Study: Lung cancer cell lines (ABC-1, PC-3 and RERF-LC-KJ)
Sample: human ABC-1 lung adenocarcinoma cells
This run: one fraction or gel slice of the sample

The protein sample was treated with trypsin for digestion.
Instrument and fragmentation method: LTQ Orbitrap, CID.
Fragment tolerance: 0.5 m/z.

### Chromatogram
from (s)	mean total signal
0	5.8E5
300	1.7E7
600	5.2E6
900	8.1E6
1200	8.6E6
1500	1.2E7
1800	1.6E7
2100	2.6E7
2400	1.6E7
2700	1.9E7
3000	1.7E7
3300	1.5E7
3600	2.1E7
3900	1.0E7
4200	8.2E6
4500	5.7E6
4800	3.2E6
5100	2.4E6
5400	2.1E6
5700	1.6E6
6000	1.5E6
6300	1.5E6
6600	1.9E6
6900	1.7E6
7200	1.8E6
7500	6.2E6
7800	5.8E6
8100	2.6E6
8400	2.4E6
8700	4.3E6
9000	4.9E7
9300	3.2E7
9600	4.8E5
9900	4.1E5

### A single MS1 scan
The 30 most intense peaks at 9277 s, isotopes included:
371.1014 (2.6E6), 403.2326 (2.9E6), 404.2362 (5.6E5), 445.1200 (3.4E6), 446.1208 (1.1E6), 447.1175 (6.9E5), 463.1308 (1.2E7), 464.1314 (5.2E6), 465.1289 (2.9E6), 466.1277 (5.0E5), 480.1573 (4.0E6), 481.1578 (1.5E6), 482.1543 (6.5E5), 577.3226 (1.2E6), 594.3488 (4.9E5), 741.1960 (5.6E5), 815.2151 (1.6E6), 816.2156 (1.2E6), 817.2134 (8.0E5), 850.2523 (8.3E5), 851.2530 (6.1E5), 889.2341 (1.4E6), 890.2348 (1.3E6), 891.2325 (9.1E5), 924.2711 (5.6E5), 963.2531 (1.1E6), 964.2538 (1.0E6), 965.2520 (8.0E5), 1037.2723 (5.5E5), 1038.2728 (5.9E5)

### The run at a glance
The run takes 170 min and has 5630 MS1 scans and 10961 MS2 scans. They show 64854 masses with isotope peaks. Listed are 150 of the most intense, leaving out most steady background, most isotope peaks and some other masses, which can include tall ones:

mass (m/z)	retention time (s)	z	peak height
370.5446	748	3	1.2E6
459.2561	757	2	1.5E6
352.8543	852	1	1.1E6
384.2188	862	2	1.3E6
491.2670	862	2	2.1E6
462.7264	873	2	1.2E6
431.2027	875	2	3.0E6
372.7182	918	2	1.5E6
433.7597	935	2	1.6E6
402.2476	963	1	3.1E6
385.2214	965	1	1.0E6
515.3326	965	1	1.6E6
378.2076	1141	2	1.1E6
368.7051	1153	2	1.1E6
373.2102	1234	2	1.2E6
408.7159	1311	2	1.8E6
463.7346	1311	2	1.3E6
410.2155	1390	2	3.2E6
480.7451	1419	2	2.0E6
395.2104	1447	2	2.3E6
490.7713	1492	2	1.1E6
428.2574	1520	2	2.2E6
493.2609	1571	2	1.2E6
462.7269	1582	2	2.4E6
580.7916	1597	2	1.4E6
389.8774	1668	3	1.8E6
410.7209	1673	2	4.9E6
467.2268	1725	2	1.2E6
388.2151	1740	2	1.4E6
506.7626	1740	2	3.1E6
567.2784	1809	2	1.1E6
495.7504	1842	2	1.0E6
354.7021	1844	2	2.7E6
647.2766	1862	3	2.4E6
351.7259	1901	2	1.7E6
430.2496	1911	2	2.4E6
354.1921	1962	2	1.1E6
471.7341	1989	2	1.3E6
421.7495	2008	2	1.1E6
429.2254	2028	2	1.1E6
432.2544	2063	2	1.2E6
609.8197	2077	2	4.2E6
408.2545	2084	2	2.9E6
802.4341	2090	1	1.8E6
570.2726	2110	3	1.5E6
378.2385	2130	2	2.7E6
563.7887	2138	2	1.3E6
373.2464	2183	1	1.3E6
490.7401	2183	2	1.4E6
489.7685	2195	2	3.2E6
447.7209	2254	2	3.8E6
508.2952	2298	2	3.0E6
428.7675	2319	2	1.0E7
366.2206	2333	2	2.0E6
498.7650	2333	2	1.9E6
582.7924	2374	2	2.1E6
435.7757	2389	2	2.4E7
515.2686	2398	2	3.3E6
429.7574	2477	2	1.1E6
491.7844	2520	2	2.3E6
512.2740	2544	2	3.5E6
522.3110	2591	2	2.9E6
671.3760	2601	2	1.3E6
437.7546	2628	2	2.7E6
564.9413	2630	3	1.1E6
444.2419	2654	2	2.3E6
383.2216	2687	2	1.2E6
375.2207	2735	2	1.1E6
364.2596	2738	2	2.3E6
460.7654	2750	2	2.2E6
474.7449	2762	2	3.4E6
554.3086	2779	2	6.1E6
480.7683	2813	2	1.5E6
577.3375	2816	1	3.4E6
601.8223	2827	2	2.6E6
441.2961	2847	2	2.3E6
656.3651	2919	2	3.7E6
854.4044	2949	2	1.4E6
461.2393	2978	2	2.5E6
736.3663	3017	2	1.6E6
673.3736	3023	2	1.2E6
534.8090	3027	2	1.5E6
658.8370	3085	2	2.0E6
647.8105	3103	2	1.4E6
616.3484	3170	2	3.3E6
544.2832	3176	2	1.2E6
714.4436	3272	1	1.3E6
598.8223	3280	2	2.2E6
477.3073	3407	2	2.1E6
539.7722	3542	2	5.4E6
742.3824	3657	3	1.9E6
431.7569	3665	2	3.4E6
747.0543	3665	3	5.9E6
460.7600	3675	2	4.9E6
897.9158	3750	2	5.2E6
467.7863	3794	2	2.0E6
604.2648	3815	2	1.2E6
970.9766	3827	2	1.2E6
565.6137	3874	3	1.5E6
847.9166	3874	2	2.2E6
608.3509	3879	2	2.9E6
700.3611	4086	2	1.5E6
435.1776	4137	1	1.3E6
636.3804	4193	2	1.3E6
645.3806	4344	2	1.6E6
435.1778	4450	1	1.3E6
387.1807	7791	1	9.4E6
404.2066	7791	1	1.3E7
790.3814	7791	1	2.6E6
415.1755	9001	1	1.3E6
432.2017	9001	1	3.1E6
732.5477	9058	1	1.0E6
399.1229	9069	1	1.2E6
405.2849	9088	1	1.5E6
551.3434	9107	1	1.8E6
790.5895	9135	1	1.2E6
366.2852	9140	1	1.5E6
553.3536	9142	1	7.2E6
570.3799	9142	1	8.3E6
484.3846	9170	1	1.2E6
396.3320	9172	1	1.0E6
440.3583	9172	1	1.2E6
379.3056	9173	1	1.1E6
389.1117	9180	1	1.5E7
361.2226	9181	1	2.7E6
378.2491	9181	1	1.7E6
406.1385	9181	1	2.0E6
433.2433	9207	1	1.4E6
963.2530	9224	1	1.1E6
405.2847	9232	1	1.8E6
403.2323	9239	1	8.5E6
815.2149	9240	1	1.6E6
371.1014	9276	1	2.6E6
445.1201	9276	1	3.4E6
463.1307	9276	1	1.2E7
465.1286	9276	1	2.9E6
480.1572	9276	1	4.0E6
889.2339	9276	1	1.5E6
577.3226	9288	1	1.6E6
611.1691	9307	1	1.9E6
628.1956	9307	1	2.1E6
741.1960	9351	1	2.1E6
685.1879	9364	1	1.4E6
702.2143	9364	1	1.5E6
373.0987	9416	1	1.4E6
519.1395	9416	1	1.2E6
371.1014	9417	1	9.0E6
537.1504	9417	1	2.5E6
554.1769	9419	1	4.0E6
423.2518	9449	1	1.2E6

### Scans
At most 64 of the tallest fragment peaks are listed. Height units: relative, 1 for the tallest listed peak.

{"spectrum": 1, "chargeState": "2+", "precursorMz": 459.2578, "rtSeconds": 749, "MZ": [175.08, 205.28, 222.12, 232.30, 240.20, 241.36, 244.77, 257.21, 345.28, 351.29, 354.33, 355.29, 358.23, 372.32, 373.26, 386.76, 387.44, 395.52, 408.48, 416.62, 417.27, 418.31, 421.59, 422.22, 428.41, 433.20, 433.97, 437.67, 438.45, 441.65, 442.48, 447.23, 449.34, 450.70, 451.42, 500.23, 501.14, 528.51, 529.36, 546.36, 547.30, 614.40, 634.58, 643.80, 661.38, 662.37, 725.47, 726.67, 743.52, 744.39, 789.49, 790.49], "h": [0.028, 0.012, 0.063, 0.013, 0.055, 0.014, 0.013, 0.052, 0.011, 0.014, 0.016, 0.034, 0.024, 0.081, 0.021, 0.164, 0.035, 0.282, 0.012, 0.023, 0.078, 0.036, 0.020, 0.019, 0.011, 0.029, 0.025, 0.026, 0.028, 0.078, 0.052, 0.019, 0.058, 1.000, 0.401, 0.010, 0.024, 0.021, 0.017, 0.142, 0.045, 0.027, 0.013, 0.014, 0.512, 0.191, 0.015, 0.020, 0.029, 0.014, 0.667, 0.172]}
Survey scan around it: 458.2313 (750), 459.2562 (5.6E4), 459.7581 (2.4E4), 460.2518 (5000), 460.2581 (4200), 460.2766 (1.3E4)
Ranked matches: {"KKDELER": 0.99}
Annotation: p-H2O++ at 450.70, y6 at 789.49, y5 at 661.38, y6++ at 395.52, y5 iso1 at 662.37, y6 iso1 at 790.49, y4 at 546.36, b3 at 372.32, y3 at 417.27, b2-NH3 at 240.20, b2 at 257.21, y4 iso1 at 547.30, b3-NH3 at 355.29, b6 at 743.52, y1 at 175.08, b5 at 614.40, b3 iso1 at 373.26, b6 iso1 at 744.39

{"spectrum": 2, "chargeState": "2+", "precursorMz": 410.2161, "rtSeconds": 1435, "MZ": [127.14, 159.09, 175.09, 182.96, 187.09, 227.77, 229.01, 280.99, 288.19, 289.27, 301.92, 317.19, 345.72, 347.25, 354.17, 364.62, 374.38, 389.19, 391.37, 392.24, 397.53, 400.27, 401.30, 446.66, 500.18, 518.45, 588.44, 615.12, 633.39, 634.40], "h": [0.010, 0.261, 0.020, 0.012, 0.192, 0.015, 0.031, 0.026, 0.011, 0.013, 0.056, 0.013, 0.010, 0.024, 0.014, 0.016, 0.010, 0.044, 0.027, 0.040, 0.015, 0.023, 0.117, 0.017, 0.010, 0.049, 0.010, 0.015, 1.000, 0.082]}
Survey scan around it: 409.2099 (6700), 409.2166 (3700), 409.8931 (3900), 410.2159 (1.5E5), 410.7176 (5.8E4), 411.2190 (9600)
Ranked matches: {"SVDETLR": 0.99}
Annotation: y5 at 633.39, a2 at 159.09, b2 at 187.09, p-H2O++ at 401.30, y5 iso1 at 634.40, y3 at 389.19, y1 at 175.09, y2 at 288.19

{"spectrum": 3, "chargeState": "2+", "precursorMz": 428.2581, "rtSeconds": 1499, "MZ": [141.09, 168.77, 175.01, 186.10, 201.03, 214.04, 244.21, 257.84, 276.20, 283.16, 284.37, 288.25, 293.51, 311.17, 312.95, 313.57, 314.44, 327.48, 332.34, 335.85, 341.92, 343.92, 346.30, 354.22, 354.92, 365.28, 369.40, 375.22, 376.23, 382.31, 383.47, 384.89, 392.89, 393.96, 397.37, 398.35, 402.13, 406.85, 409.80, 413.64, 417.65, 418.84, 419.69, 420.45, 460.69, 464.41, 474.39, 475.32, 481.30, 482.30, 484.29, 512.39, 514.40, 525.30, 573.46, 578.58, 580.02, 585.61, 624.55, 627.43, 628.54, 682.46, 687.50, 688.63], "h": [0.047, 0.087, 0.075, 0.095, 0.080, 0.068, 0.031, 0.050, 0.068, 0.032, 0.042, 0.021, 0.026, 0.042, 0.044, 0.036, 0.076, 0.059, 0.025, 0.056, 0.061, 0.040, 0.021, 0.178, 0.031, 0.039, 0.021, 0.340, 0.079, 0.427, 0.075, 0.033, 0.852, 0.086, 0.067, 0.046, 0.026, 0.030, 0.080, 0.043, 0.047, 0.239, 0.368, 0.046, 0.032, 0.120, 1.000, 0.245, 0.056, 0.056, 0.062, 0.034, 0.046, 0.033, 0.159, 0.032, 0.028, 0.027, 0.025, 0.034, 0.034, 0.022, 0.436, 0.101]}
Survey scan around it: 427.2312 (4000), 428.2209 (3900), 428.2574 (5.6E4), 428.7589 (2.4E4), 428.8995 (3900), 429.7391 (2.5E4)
Ranked matches: {"APNVVVTR": 0.99}
Annotation: y4 at 474.39, y7++ at 392.89, y6 at 687.50, b4 at 382.31, p-H2O++ at 419.69, y3 at 375.22, y4 iso1 at 475.32, a4 at 354.22, y5 at 573.46, y6 iso1 at 688.63, y3 iso1 at 376.23, b4 iso1 at 383.47, y2 at 276.20, b5 at 481.30, a2 at 141.09, b4-NH3 at 365.28, b3 at 283.16

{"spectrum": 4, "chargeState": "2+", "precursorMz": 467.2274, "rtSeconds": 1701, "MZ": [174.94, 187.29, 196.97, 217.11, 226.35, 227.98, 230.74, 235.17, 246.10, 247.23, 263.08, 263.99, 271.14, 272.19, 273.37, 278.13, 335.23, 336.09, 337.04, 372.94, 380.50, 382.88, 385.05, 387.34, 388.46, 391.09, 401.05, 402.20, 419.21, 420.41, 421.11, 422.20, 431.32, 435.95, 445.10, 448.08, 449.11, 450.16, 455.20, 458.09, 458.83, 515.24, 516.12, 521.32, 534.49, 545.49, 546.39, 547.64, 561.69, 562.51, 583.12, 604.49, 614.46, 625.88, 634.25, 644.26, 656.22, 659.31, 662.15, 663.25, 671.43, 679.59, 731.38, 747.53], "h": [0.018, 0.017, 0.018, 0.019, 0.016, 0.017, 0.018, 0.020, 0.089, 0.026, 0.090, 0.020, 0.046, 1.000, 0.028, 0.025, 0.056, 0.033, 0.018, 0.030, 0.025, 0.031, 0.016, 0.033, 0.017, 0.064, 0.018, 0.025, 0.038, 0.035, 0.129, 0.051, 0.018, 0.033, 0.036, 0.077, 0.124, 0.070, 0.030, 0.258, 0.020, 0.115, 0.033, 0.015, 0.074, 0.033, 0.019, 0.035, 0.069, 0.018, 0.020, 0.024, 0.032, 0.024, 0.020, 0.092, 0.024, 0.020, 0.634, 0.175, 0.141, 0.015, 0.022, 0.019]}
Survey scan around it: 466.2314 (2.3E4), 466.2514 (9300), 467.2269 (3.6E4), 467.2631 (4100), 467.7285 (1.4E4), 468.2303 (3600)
Ranked matches: {"FDGVQDPR": 0.99}
Annotation: y2 at 272.19, b6 at 662.15, p-H2O++ at 458.09, b6 iso1 at 663.25, y6 at 671.43, y4 at 515.24, b6-H2O at 644.26, b2 at 263.08, b2-NH3 at 246.10, b4 at 419.21, y4 iso1 at 516.12, y3 at 387.34, y5 at 614.46, a7 at 731.38

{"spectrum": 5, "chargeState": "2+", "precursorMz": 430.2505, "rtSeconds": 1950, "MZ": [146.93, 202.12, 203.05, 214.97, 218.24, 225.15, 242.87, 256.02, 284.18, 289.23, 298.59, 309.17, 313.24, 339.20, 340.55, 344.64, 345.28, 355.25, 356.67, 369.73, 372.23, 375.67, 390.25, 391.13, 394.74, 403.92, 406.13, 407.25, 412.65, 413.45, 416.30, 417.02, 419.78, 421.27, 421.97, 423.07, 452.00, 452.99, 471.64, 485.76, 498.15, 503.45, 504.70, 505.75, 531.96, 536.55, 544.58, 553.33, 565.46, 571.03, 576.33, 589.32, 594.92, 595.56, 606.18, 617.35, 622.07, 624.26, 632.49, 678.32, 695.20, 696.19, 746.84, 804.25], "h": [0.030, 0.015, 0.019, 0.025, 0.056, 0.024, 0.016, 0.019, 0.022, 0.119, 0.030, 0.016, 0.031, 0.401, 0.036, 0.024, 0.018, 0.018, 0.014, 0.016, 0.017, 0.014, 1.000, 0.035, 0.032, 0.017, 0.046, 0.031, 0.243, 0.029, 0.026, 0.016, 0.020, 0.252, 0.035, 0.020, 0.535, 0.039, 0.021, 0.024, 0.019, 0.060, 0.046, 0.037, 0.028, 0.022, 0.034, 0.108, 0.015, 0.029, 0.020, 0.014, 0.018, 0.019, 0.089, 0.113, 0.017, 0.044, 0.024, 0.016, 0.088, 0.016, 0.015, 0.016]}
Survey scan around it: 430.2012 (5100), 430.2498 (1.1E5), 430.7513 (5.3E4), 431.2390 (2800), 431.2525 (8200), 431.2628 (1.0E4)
Ranked matches: {"ELNITAAK": 0.99}
Annotation: y4 at 390.25, b3-H2O at 339.20, p-H2O++ at 421.27, y3 at 289.23, y6 at 617.35, b5-H2O at 553.33, y5 at 503.45, y2 at 218.24, b6-H2O at 624.26, y4 iso1 at 391.13, b2-H2O at 225.15

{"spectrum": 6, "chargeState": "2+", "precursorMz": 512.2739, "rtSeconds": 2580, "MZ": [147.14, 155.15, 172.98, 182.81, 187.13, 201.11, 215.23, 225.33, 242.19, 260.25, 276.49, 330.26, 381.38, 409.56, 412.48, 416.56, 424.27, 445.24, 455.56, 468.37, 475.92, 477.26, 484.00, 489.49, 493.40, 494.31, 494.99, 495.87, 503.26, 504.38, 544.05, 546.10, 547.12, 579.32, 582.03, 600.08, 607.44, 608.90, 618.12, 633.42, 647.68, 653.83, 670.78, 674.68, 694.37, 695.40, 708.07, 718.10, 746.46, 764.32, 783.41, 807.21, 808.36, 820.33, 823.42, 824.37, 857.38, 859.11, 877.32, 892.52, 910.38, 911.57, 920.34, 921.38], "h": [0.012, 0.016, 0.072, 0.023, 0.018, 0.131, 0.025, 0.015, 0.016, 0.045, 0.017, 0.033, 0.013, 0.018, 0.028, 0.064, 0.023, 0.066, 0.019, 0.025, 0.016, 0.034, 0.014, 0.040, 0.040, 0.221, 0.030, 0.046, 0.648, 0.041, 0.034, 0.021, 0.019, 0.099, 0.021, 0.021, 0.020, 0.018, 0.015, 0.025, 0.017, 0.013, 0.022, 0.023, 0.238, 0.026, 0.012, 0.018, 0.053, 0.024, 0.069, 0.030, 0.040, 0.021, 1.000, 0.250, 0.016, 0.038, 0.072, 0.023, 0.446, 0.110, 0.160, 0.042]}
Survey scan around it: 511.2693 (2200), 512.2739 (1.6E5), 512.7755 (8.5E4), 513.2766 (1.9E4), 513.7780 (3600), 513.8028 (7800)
Ranked matches: {"LSEDYGVLK": 0.99}
Annotation: y7 at 823.42, p-H2O++ at 503.26, y8 at 910.38, y7 iso1 at 824.37, y6 at 694.37, b2 at 201.11, y8 iso1 at 911.57, y5 at 579.32, a2 at 172.98, b8 at 877.32, b4 at 445.24, b7-H2O at 746.46, y2 at 260.25, b3 at 330.26, y6 iso1 at 695.40, b7 at 764.32, y8-H2O at 892.52

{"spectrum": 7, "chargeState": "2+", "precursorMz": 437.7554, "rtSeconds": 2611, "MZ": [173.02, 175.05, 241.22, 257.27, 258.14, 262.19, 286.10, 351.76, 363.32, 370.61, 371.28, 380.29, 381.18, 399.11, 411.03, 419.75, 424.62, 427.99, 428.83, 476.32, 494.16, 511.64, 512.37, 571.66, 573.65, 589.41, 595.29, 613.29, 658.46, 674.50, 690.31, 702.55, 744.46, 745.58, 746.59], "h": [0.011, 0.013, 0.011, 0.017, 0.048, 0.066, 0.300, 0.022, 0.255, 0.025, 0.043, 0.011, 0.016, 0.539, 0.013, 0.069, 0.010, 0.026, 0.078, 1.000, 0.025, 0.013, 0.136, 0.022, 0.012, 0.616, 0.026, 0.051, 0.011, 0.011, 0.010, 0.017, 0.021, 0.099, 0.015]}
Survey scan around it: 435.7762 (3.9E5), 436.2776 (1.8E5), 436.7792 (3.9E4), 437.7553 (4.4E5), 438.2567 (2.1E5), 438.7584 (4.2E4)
Ranked matches: {"DGLILTSR": 0.99}
Annotation: y4 at 476.32, y5 at 589.41, b4 at 399.11, b3 at 286.10, y3 at 363.32, b5 at 512.37, p-H2O++ at 428.83, y2 at 262.19, b6 at 613.29, a3 at 258.14, b6-H2O at 595.29, b5-H2O at 494.16, y6++ at 351.76

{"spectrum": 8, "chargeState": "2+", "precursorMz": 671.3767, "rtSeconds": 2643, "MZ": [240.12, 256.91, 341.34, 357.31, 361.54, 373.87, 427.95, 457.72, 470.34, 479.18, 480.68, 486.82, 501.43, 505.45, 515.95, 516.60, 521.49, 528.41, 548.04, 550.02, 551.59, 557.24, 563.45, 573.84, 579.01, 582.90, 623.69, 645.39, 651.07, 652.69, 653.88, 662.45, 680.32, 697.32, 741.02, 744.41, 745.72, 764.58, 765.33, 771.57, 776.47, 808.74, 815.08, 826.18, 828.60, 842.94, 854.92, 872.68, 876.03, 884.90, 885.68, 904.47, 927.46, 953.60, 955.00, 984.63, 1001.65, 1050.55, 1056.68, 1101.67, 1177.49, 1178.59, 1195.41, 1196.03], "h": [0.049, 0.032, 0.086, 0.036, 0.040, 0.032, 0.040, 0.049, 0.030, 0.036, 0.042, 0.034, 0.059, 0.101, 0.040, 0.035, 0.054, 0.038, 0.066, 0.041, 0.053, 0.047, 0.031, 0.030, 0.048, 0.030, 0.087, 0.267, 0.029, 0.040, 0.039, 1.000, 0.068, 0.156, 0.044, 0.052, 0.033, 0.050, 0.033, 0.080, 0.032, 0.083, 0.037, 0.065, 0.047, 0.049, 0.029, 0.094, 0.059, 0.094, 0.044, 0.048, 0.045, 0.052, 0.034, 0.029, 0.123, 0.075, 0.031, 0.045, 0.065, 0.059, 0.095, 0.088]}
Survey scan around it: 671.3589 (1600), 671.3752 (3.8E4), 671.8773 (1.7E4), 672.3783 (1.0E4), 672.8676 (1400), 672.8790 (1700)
Ranked matches: {"QLVEQVEQIQK": 0.98}
Annotation: p-H2O++ at 662.45, y5 at 645.39, b6 at 697.32, y8 at 1001.65, y7 at 872.68, b3 at 341.34, b9-NH3 at 1050.55, b6-NH3 at 680.32, y6 at 744.41, b4 at 470.34

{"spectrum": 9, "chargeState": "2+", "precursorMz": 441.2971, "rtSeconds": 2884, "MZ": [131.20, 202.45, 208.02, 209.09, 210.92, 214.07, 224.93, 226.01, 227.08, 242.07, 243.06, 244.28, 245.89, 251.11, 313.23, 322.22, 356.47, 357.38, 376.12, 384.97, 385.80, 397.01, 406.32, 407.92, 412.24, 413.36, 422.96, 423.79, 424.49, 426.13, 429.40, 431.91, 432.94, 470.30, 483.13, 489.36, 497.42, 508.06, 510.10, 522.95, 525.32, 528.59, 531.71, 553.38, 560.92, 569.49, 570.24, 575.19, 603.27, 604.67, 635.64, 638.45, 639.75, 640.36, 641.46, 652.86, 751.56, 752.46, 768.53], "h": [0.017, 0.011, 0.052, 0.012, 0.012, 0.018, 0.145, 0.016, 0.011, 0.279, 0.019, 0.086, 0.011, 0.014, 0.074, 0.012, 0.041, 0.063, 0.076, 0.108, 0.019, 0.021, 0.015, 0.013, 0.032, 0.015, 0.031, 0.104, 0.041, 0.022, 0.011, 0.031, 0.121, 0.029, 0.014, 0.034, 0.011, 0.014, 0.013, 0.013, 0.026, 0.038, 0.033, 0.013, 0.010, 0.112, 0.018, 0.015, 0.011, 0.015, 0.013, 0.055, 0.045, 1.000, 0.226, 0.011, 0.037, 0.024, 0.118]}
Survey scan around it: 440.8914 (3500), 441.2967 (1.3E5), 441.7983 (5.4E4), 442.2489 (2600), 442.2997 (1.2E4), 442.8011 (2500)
Ranked matches: {"IQAVLLPK": 0.99}
Annotation: y6 at 640.36, b2 at 242.07, y6 iso1 at 641.46, b2-NH3 at 224.93, y7 at 768.53, y5 at 569.49, y7++ at 384.97, y2 at 244.28, b3 at 313.23, y3 at 357.38, b6 at 638.45, y7-NH3 at 751.56, b4 at 412.24, y4 at 470.30, b5 at 525.32, y7-NH3 iso1 at 752.46

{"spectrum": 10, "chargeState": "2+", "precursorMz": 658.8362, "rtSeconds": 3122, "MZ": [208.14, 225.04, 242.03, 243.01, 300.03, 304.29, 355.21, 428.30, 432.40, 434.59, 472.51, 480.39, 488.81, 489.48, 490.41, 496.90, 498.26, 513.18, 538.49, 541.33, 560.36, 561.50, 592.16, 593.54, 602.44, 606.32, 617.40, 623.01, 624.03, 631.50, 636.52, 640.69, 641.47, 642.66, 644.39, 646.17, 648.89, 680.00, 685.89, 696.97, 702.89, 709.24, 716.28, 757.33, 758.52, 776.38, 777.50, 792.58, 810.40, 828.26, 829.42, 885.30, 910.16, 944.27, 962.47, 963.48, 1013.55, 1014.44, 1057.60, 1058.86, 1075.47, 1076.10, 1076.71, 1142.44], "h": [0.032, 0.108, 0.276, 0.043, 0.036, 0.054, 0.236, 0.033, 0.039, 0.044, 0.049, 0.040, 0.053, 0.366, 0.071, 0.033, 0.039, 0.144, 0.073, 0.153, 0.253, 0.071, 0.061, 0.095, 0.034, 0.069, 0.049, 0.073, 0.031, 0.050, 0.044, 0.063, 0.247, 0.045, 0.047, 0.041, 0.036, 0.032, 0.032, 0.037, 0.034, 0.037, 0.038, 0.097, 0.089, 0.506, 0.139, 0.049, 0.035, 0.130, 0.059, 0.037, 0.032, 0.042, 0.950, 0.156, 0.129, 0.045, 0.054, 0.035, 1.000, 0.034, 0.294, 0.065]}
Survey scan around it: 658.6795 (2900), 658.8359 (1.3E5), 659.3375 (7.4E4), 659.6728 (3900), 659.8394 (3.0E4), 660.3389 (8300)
Ranked matches: {"LQIWDTAGQER": 0.60, "LQLWDTAGQER": 0.35}
Leucine and isoleucine cannot be told apart here.
Annotation (top candidate): y9 at 1075.47, y8 at 962.47, y7 at 776.38, y4 at 489.48, b2 at 242.03, y5 at 560.36, b3 at 355.21, y8 iso1 at 963.48, b4 at 541.33, a4 at 513.18, y7 iso1 at 777.50, b7 at 828.26, b9 at 1013.55, b2-NH3 at 225.04, b6 at 757.33, y10-H2O++ at 593.54, y4 iso1 at 490.41, y5 iso1 at 561.50, b10 at 1142.44, b7 iso1 at 829.42, y2 at 304.29, y9-H2O at 1057.60, y6-NH3 at 644.39, b9 iso1 at 1014.44, y3 at 432.40, b8 at 885.30, b7-H2O at 810.40

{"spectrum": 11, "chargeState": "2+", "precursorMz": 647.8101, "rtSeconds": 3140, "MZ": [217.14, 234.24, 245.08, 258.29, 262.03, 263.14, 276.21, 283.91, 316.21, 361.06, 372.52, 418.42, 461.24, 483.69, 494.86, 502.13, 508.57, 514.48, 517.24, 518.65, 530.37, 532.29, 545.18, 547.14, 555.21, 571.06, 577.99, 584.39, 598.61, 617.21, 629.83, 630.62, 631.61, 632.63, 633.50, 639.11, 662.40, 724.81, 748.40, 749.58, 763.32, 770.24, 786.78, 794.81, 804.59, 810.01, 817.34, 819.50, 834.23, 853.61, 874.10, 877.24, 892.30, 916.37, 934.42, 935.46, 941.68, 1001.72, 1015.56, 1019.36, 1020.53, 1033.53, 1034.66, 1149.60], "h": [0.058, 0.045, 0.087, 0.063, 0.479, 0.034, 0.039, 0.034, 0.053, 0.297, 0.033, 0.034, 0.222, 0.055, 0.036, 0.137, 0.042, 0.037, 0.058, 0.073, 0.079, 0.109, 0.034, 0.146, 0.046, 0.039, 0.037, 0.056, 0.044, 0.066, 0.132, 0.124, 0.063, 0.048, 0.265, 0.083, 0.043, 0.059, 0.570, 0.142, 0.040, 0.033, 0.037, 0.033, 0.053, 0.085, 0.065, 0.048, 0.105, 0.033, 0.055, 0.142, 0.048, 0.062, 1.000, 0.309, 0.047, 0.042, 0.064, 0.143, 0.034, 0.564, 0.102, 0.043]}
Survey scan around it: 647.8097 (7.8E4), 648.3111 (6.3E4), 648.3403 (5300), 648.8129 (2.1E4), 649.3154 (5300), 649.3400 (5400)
Ranked matches: {"FNVWDTAGQEK": 0.99}
Annotation: y8 at 934.42, y7 at 748.40, y9 at 1033.53, b2 at 262.03, y8 iso1 at 935.46, b3 at 361.06, y6 at 633.50, y4 at 461.24, b4 at 547.14, b9 at 1019.36, y7 iso1 at 749.58, y5 at 532.29, b7 at 834.23, y9 iso1 at 1034.66, b2-NH3 at 245.08, p-H2O++ at 639.11, b4-NH3 at 530.37, b7-NH3 at 817.34, y9-H2O at 1015.56, y8-H2O at 916.37, a2 at 234.24, b5 at 662.40, b6 at 763.32, y2 at 276.21, b9 iso1 at 1020.53

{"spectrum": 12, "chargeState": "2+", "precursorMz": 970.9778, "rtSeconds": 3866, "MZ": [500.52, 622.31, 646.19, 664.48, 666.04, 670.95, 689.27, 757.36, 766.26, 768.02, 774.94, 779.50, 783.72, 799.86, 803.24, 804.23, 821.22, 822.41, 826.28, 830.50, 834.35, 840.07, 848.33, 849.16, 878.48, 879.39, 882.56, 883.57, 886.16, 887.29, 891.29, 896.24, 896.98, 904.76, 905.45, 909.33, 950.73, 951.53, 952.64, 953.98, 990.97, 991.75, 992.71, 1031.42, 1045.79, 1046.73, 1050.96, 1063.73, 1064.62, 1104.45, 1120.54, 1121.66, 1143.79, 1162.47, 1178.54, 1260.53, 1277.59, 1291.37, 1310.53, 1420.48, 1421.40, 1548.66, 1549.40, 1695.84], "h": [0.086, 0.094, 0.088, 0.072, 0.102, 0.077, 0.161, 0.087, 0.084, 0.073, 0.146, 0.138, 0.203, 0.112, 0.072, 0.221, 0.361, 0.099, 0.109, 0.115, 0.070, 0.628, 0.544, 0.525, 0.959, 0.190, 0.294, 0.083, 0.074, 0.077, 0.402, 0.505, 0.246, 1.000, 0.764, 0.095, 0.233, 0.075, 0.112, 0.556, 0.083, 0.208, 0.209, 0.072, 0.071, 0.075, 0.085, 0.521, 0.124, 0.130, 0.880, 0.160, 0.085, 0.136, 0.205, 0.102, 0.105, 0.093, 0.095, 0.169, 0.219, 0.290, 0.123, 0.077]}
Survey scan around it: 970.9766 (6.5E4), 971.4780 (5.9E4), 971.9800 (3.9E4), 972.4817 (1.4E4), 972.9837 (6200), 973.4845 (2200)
Ranked matches: {"LGEHNIDVLEGNEQFIN": 0.99}
Annotation: b8 at 878.48, b10 at 1120.54, b15++ at 848.33, y9 at 1063.73, y7 at 821.22, b14 at 1548.66, b9 at 991.75, b8 iso1 at 879.39, b13 at 1420.48, b10 iso1 at 1121.66, b14++ at 774.94, b7 at 779.50, y10 at 1162.47, y9 iso1 at 1064.62, y11 at 1277.59, y11-NH3 at 1260.53, y7 iso1 at 822.41, b15 at 1695.84, y9-NH3 at 1046.73, y15++ at 886.16, b6 at 664.48, y7-H2O at 803.24

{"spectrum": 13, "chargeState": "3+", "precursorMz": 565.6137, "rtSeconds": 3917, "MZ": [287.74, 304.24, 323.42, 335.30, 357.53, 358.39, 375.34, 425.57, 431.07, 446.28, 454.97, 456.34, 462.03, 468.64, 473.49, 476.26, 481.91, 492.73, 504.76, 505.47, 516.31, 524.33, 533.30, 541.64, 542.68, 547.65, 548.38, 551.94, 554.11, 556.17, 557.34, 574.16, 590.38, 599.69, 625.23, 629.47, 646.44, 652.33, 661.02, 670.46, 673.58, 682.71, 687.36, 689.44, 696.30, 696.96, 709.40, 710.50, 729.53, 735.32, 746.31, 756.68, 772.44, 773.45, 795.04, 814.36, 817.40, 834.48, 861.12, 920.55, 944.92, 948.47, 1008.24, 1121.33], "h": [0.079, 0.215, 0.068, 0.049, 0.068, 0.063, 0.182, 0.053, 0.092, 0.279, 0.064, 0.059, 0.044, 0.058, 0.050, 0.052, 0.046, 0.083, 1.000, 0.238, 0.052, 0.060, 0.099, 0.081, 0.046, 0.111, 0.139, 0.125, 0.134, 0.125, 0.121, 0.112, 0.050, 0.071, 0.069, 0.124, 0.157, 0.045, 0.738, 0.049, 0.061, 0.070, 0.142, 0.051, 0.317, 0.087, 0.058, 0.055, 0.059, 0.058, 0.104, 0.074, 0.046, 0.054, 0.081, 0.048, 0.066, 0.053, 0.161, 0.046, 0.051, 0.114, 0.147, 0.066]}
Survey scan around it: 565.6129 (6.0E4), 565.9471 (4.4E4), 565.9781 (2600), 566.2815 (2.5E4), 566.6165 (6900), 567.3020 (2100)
Ranked matches: {"QM(+15.99)EQISQFLQAAER": 0.99}
Annotation: b8++ at 504.76, b11++ at 661.02, b12++ at 696.30, y4 at 446.28, y2 at 304.24, y3 at 375.34, y6 at 687.36, y5 at 574.16, b4 at 533.30, b7++ at 431.07, y7 at 834.48, y6-NH3 at 670.46, y8++ at 481.91

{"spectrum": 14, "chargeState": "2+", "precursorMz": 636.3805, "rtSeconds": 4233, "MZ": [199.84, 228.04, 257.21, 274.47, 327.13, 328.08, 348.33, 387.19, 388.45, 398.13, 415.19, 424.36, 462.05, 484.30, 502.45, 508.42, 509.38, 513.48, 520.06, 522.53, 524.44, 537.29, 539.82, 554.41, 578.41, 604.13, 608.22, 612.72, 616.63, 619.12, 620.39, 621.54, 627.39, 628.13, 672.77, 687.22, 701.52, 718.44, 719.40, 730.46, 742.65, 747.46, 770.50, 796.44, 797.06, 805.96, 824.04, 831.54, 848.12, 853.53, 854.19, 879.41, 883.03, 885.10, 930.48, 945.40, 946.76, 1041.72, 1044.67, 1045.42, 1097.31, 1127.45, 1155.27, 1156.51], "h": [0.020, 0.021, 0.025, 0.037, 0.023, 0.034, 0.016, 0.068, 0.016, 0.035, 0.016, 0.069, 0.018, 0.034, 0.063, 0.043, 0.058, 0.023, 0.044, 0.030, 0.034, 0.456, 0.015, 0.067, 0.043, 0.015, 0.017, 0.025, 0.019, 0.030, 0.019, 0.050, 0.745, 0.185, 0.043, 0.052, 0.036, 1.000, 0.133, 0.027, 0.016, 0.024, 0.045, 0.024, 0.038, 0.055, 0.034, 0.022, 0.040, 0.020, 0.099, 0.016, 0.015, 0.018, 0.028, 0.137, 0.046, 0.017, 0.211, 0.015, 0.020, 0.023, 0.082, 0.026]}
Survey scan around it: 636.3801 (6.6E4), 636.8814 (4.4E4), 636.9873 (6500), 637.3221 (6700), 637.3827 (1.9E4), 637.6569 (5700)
Ranked matches: {"QVVNIPSFIVR": 0.99}
Annotation: y6 at 718.44, p-H2O++ at 627.39, b5-NH3 at 537.29, y9 at 1044.67, y8 at 945.40, y6 iso1 at 719.40, b4-NH3 at 424.36, y3 at 387.19, b5 at 554.41, y5 at 621.54, y6-NH3 at 701.52, y2-NH3 at 257.21, b3 at 327.13, y7 at 831.54, b2 at 228.04

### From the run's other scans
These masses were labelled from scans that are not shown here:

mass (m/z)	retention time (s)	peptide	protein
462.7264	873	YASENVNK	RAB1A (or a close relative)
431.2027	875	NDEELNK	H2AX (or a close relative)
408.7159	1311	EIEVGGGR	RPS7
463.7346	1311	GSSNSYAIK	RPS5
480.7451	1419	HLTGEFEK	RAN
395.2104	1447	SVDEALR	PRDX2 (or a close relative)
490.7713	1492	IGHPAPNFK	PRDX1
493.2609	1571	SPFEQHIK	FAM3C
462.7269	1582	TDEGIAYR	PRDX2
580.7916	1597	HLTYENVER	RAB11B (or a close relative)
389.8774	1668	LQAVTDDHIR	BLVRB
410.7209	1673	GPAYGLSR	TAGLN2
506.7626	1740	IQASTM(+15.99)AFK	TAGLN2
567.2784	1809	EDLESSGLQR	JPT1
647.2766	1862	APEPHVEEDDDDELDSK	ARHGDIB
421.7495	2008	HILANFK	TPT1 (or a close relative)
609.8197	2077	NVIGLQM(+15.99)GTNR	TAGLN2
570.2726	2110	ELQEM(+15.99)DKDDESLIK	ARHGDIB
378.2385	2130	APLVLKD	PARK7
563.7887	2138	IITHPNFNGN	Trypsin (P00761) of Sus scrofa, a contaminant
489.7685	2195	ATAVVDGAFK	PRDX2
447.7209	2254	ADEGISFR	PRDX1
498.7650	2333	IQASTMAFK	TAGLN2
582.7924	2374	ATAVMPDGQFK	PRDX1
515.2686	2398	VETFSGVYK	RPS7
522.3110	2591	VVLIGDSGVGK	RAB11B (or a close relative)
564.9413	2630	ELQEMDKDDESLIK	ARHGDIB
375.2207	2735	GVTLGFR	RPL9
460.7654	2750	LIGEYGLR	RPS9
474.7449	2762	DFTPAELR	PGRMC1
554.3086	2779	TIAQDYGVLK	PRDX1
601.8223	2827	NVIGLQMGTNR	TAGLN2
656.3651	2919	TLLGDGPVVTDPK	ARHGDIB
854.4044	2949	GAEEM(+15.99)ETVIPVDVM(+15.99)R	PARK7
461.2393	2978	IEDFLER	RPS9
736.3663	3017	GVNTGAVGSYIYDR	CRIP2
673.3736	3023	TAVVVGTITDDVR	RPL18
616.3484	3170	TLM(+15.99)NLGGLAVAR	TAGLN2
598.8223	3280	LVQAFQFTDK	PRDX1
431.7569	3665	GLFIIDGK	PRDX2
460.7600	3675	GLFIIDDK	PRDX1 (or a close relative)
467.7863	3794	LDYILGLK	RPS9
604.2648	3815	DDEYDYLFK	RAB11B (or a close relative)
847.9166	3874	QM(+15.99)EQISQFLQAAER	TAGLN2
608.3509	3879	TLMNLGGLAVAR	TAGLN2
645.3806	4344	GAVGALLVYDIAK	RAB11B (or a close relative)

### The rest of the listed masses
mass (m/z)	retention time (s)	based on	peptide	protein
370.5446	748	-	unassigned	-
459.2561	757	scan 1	KKDELER	RPS5
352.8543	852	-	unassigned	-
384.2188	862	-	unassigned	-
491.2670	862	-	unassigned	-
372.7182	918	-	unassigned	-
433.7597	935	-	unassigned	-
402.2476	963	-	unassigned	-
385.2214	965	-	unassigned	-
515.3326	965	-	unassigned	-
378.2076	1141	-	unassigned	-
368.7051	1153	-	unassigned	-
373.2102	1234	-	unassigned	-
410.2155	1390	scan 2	SVDETLR	PRDX1 (or a close relative)
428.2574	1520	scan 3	APNVVVTR	ARHGDIB
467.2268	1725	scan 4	FDGVQDPR	PGRMC1
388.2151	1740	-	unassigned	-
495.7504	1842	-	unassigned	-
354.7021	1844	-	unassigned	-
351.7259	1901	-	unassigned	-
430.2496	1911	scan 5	ELNITAAK	RPS7
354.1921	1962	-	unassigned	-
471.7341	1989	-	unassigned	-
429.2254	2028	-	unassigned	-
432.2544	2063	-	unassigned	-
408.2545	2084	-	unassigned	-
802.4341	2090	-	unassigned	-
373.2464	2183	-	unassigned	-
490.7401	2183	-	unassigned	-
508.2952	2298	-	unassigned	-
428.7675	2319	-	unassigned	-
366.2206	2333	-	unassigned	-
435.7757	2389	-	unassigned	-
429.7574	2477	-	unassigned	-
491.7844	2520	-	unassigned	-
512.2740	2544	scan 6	LSEDYGVLK	PRDX2
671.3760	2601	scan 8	QLVEQVEQIQK	TMED9
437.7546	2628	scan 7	DGLILTSR	PARK7
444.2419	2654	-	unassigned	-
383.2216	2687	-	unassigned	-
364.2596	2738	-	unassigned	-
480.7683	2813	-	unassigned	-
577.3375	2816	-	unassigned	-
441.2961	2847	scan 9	IQAVLLPK	H2AX (or a close relative)
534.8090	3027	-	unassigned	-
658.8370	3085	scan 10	LQIWDTAGQER (I or L uncertain)	RAB1A (or a close relative)
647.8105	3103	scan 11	FNVWDTAGQEK	RAN
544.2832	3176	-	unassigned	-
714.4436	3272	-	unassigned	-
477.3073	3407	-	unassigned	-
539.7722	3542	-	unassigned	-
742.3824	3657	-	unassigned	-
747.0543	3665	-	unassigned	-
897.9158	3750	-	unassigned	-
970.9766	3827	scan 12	LGEHNIDVLEGNEQFIN	Trypsin (P00761) of Sus scrofa, a contaminant
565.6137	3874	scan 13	QM(+15.99)EQISQFLQAAER	TAGLN2
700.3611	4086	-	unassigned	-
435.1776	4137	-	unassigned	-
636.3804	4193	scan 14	QVVNIPSFIVR	RPS9
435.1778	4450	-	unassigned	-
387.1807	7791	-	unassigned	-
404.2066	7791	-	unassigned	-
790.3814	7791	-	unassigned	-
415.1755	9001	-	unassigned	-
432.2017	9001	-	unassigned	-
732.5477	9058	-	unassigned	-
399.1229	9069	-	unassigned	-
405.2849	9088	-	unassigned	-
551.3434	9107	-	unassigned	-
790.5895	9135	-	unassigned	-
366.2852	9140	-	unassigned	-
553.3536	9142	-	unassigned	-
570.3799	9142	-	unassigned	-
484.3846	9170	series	likely a PEG-type polymer or detergent, one of a series with steps of C2H4O	-
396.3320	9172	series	likely a PEG-type polymer or detergent, one of a series with steps of C2H4O	-
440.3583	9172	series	likely a PEG-type polymer or detergent, one of a series with steps of C2H4O	-
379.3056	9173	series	likely a PEG-type polymer or detergent, one of a series with steps of C2H4O	-
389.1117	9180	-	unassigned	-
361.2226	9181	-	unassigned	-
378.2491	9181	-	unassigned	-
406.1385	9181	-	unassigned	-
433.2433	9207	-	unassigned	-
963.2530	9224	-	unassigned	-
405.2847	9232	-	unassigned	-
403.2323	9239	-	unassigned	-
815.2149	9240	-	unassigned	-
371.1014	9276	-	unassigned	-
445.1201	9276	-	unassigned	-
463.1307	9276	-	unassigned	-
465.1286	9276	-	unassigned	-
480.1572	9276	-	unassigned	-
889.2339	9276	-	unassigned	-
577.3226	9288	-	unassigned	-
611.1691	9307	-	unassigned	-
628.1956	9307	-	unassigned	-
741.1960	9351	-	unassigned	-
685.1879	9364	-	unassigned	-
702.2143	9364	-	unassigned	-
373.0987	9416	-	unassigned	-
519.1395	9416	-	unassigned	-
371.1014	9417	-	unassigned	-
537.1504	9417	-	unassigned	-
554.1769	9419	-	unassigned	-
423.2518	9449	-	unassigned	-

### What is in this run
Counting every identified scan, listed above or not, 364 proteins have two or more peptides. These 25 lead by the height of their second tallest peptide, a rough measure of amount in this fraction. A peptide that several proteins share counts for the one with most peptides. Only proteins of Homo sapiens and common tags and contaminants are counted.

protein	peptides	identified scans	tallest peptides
Peroxiredoxin-1 (PRDX1, Q06830)	14	71	8.8E6 6.1E6 4.9E6
Transgelin-2 (TAGLN2, P37802)	21	134	8.6E6 4.9E6 4.2E6
Histone H2AX (H2AX, P16104)	8	31	7.2E6 4.2E6 3.0E6
Peroxiredoxin-2 (PRDX2, P32119)	10	31	3.5E6 3.4E6 3.2E6
Trypsin (P00761, Sus scrofa), a common contaminant	14	66	1.4E7 3.0E6 1.6E6
Parkinson disease protein 7 (PARK7, Q99497)	12	35	2.7E6 2.7E6 1.4E6
Rho GDP-dissociation inhibitor 2 (ARHGDIB, P52566)	10	39	3.7E6 2.4E6 2.2E6
Small ribosomal subunit protein eS7 (RPS7, P62081)	10	25	3.3E6 2.4E6 1.8E6
Small ribosomal subunit protein uS4 (RPS9, P46781)	11	29	2.5E6 2.2E6 2.2E6
Ras-related protein Rab-1A (RAB1A, P62820)	15	51	4.2E6 2.0E6 1.2E6
GTP-binding nuclear protein Ran (RAN, P62826)	10	23	2.1E6 2.0E6 1.6E6
Ubiquitin-ribosomal protein eL40 fusion protein (UBA52, P62987) (or a close relative)	4	14	3.5E6 2.0E6 5.3E5
Small ribosomal subunit protein uS7 (RPS5, P46782)	10	18	4.7E6 1.7E6 1.5E6
Ras-related protein Rab-11B (RAB11B, Q15907)	11	39	2.9E6 1.6E6 1.4E6
Membrane-associated progesterone receptor component 1 (PGRMC1, O00264)	12	28	3.4E6 1.2E6 8.4E5
Large ribosomal subunit protein eL18 (RPL18, Q07020)	8	14	1.2E6 1.2E6 9.0E5
Large ribosomal subunit protein uL6 (RPL9, P32969)	8	15	1.4E6 1.1E6 2.5E5
Thioredoxin-dependent peroxide reductase, mitochondrial (PRDX3, P30048)	9	19	9.1E5 9.0E5 7.0E5
Acyl-protein thioesterase 1 (LYPLA1, O75608)	3	3	1.0E6 9.0E5 2.9E4
Protein FAM3C (FAM3C, Q92520)	11	27	1.2E6 7.4E5 7.0E5
UMP-CMP kinase (CMPK1, P30085)	13	28	8.1E5 7.3E5 6.7E5
Ras-related protein Rab-7a (RAB7A, P51149)	12	24	9.7E5 7.3E5 5.6E5
Jupiter microtubule associated homolog 1 (JPT1, Q9UK76)	6	13	1.1E6 7.0E5 2.4E5
Flavin reductase (NADPH) (BLVRB, P30043)	7	25	1.8E6 6.8E5 5.8E5
Translationally-controlled tumor protein (TPT1, P13693)	9	19	1.1E6 6.4E5 6.4E5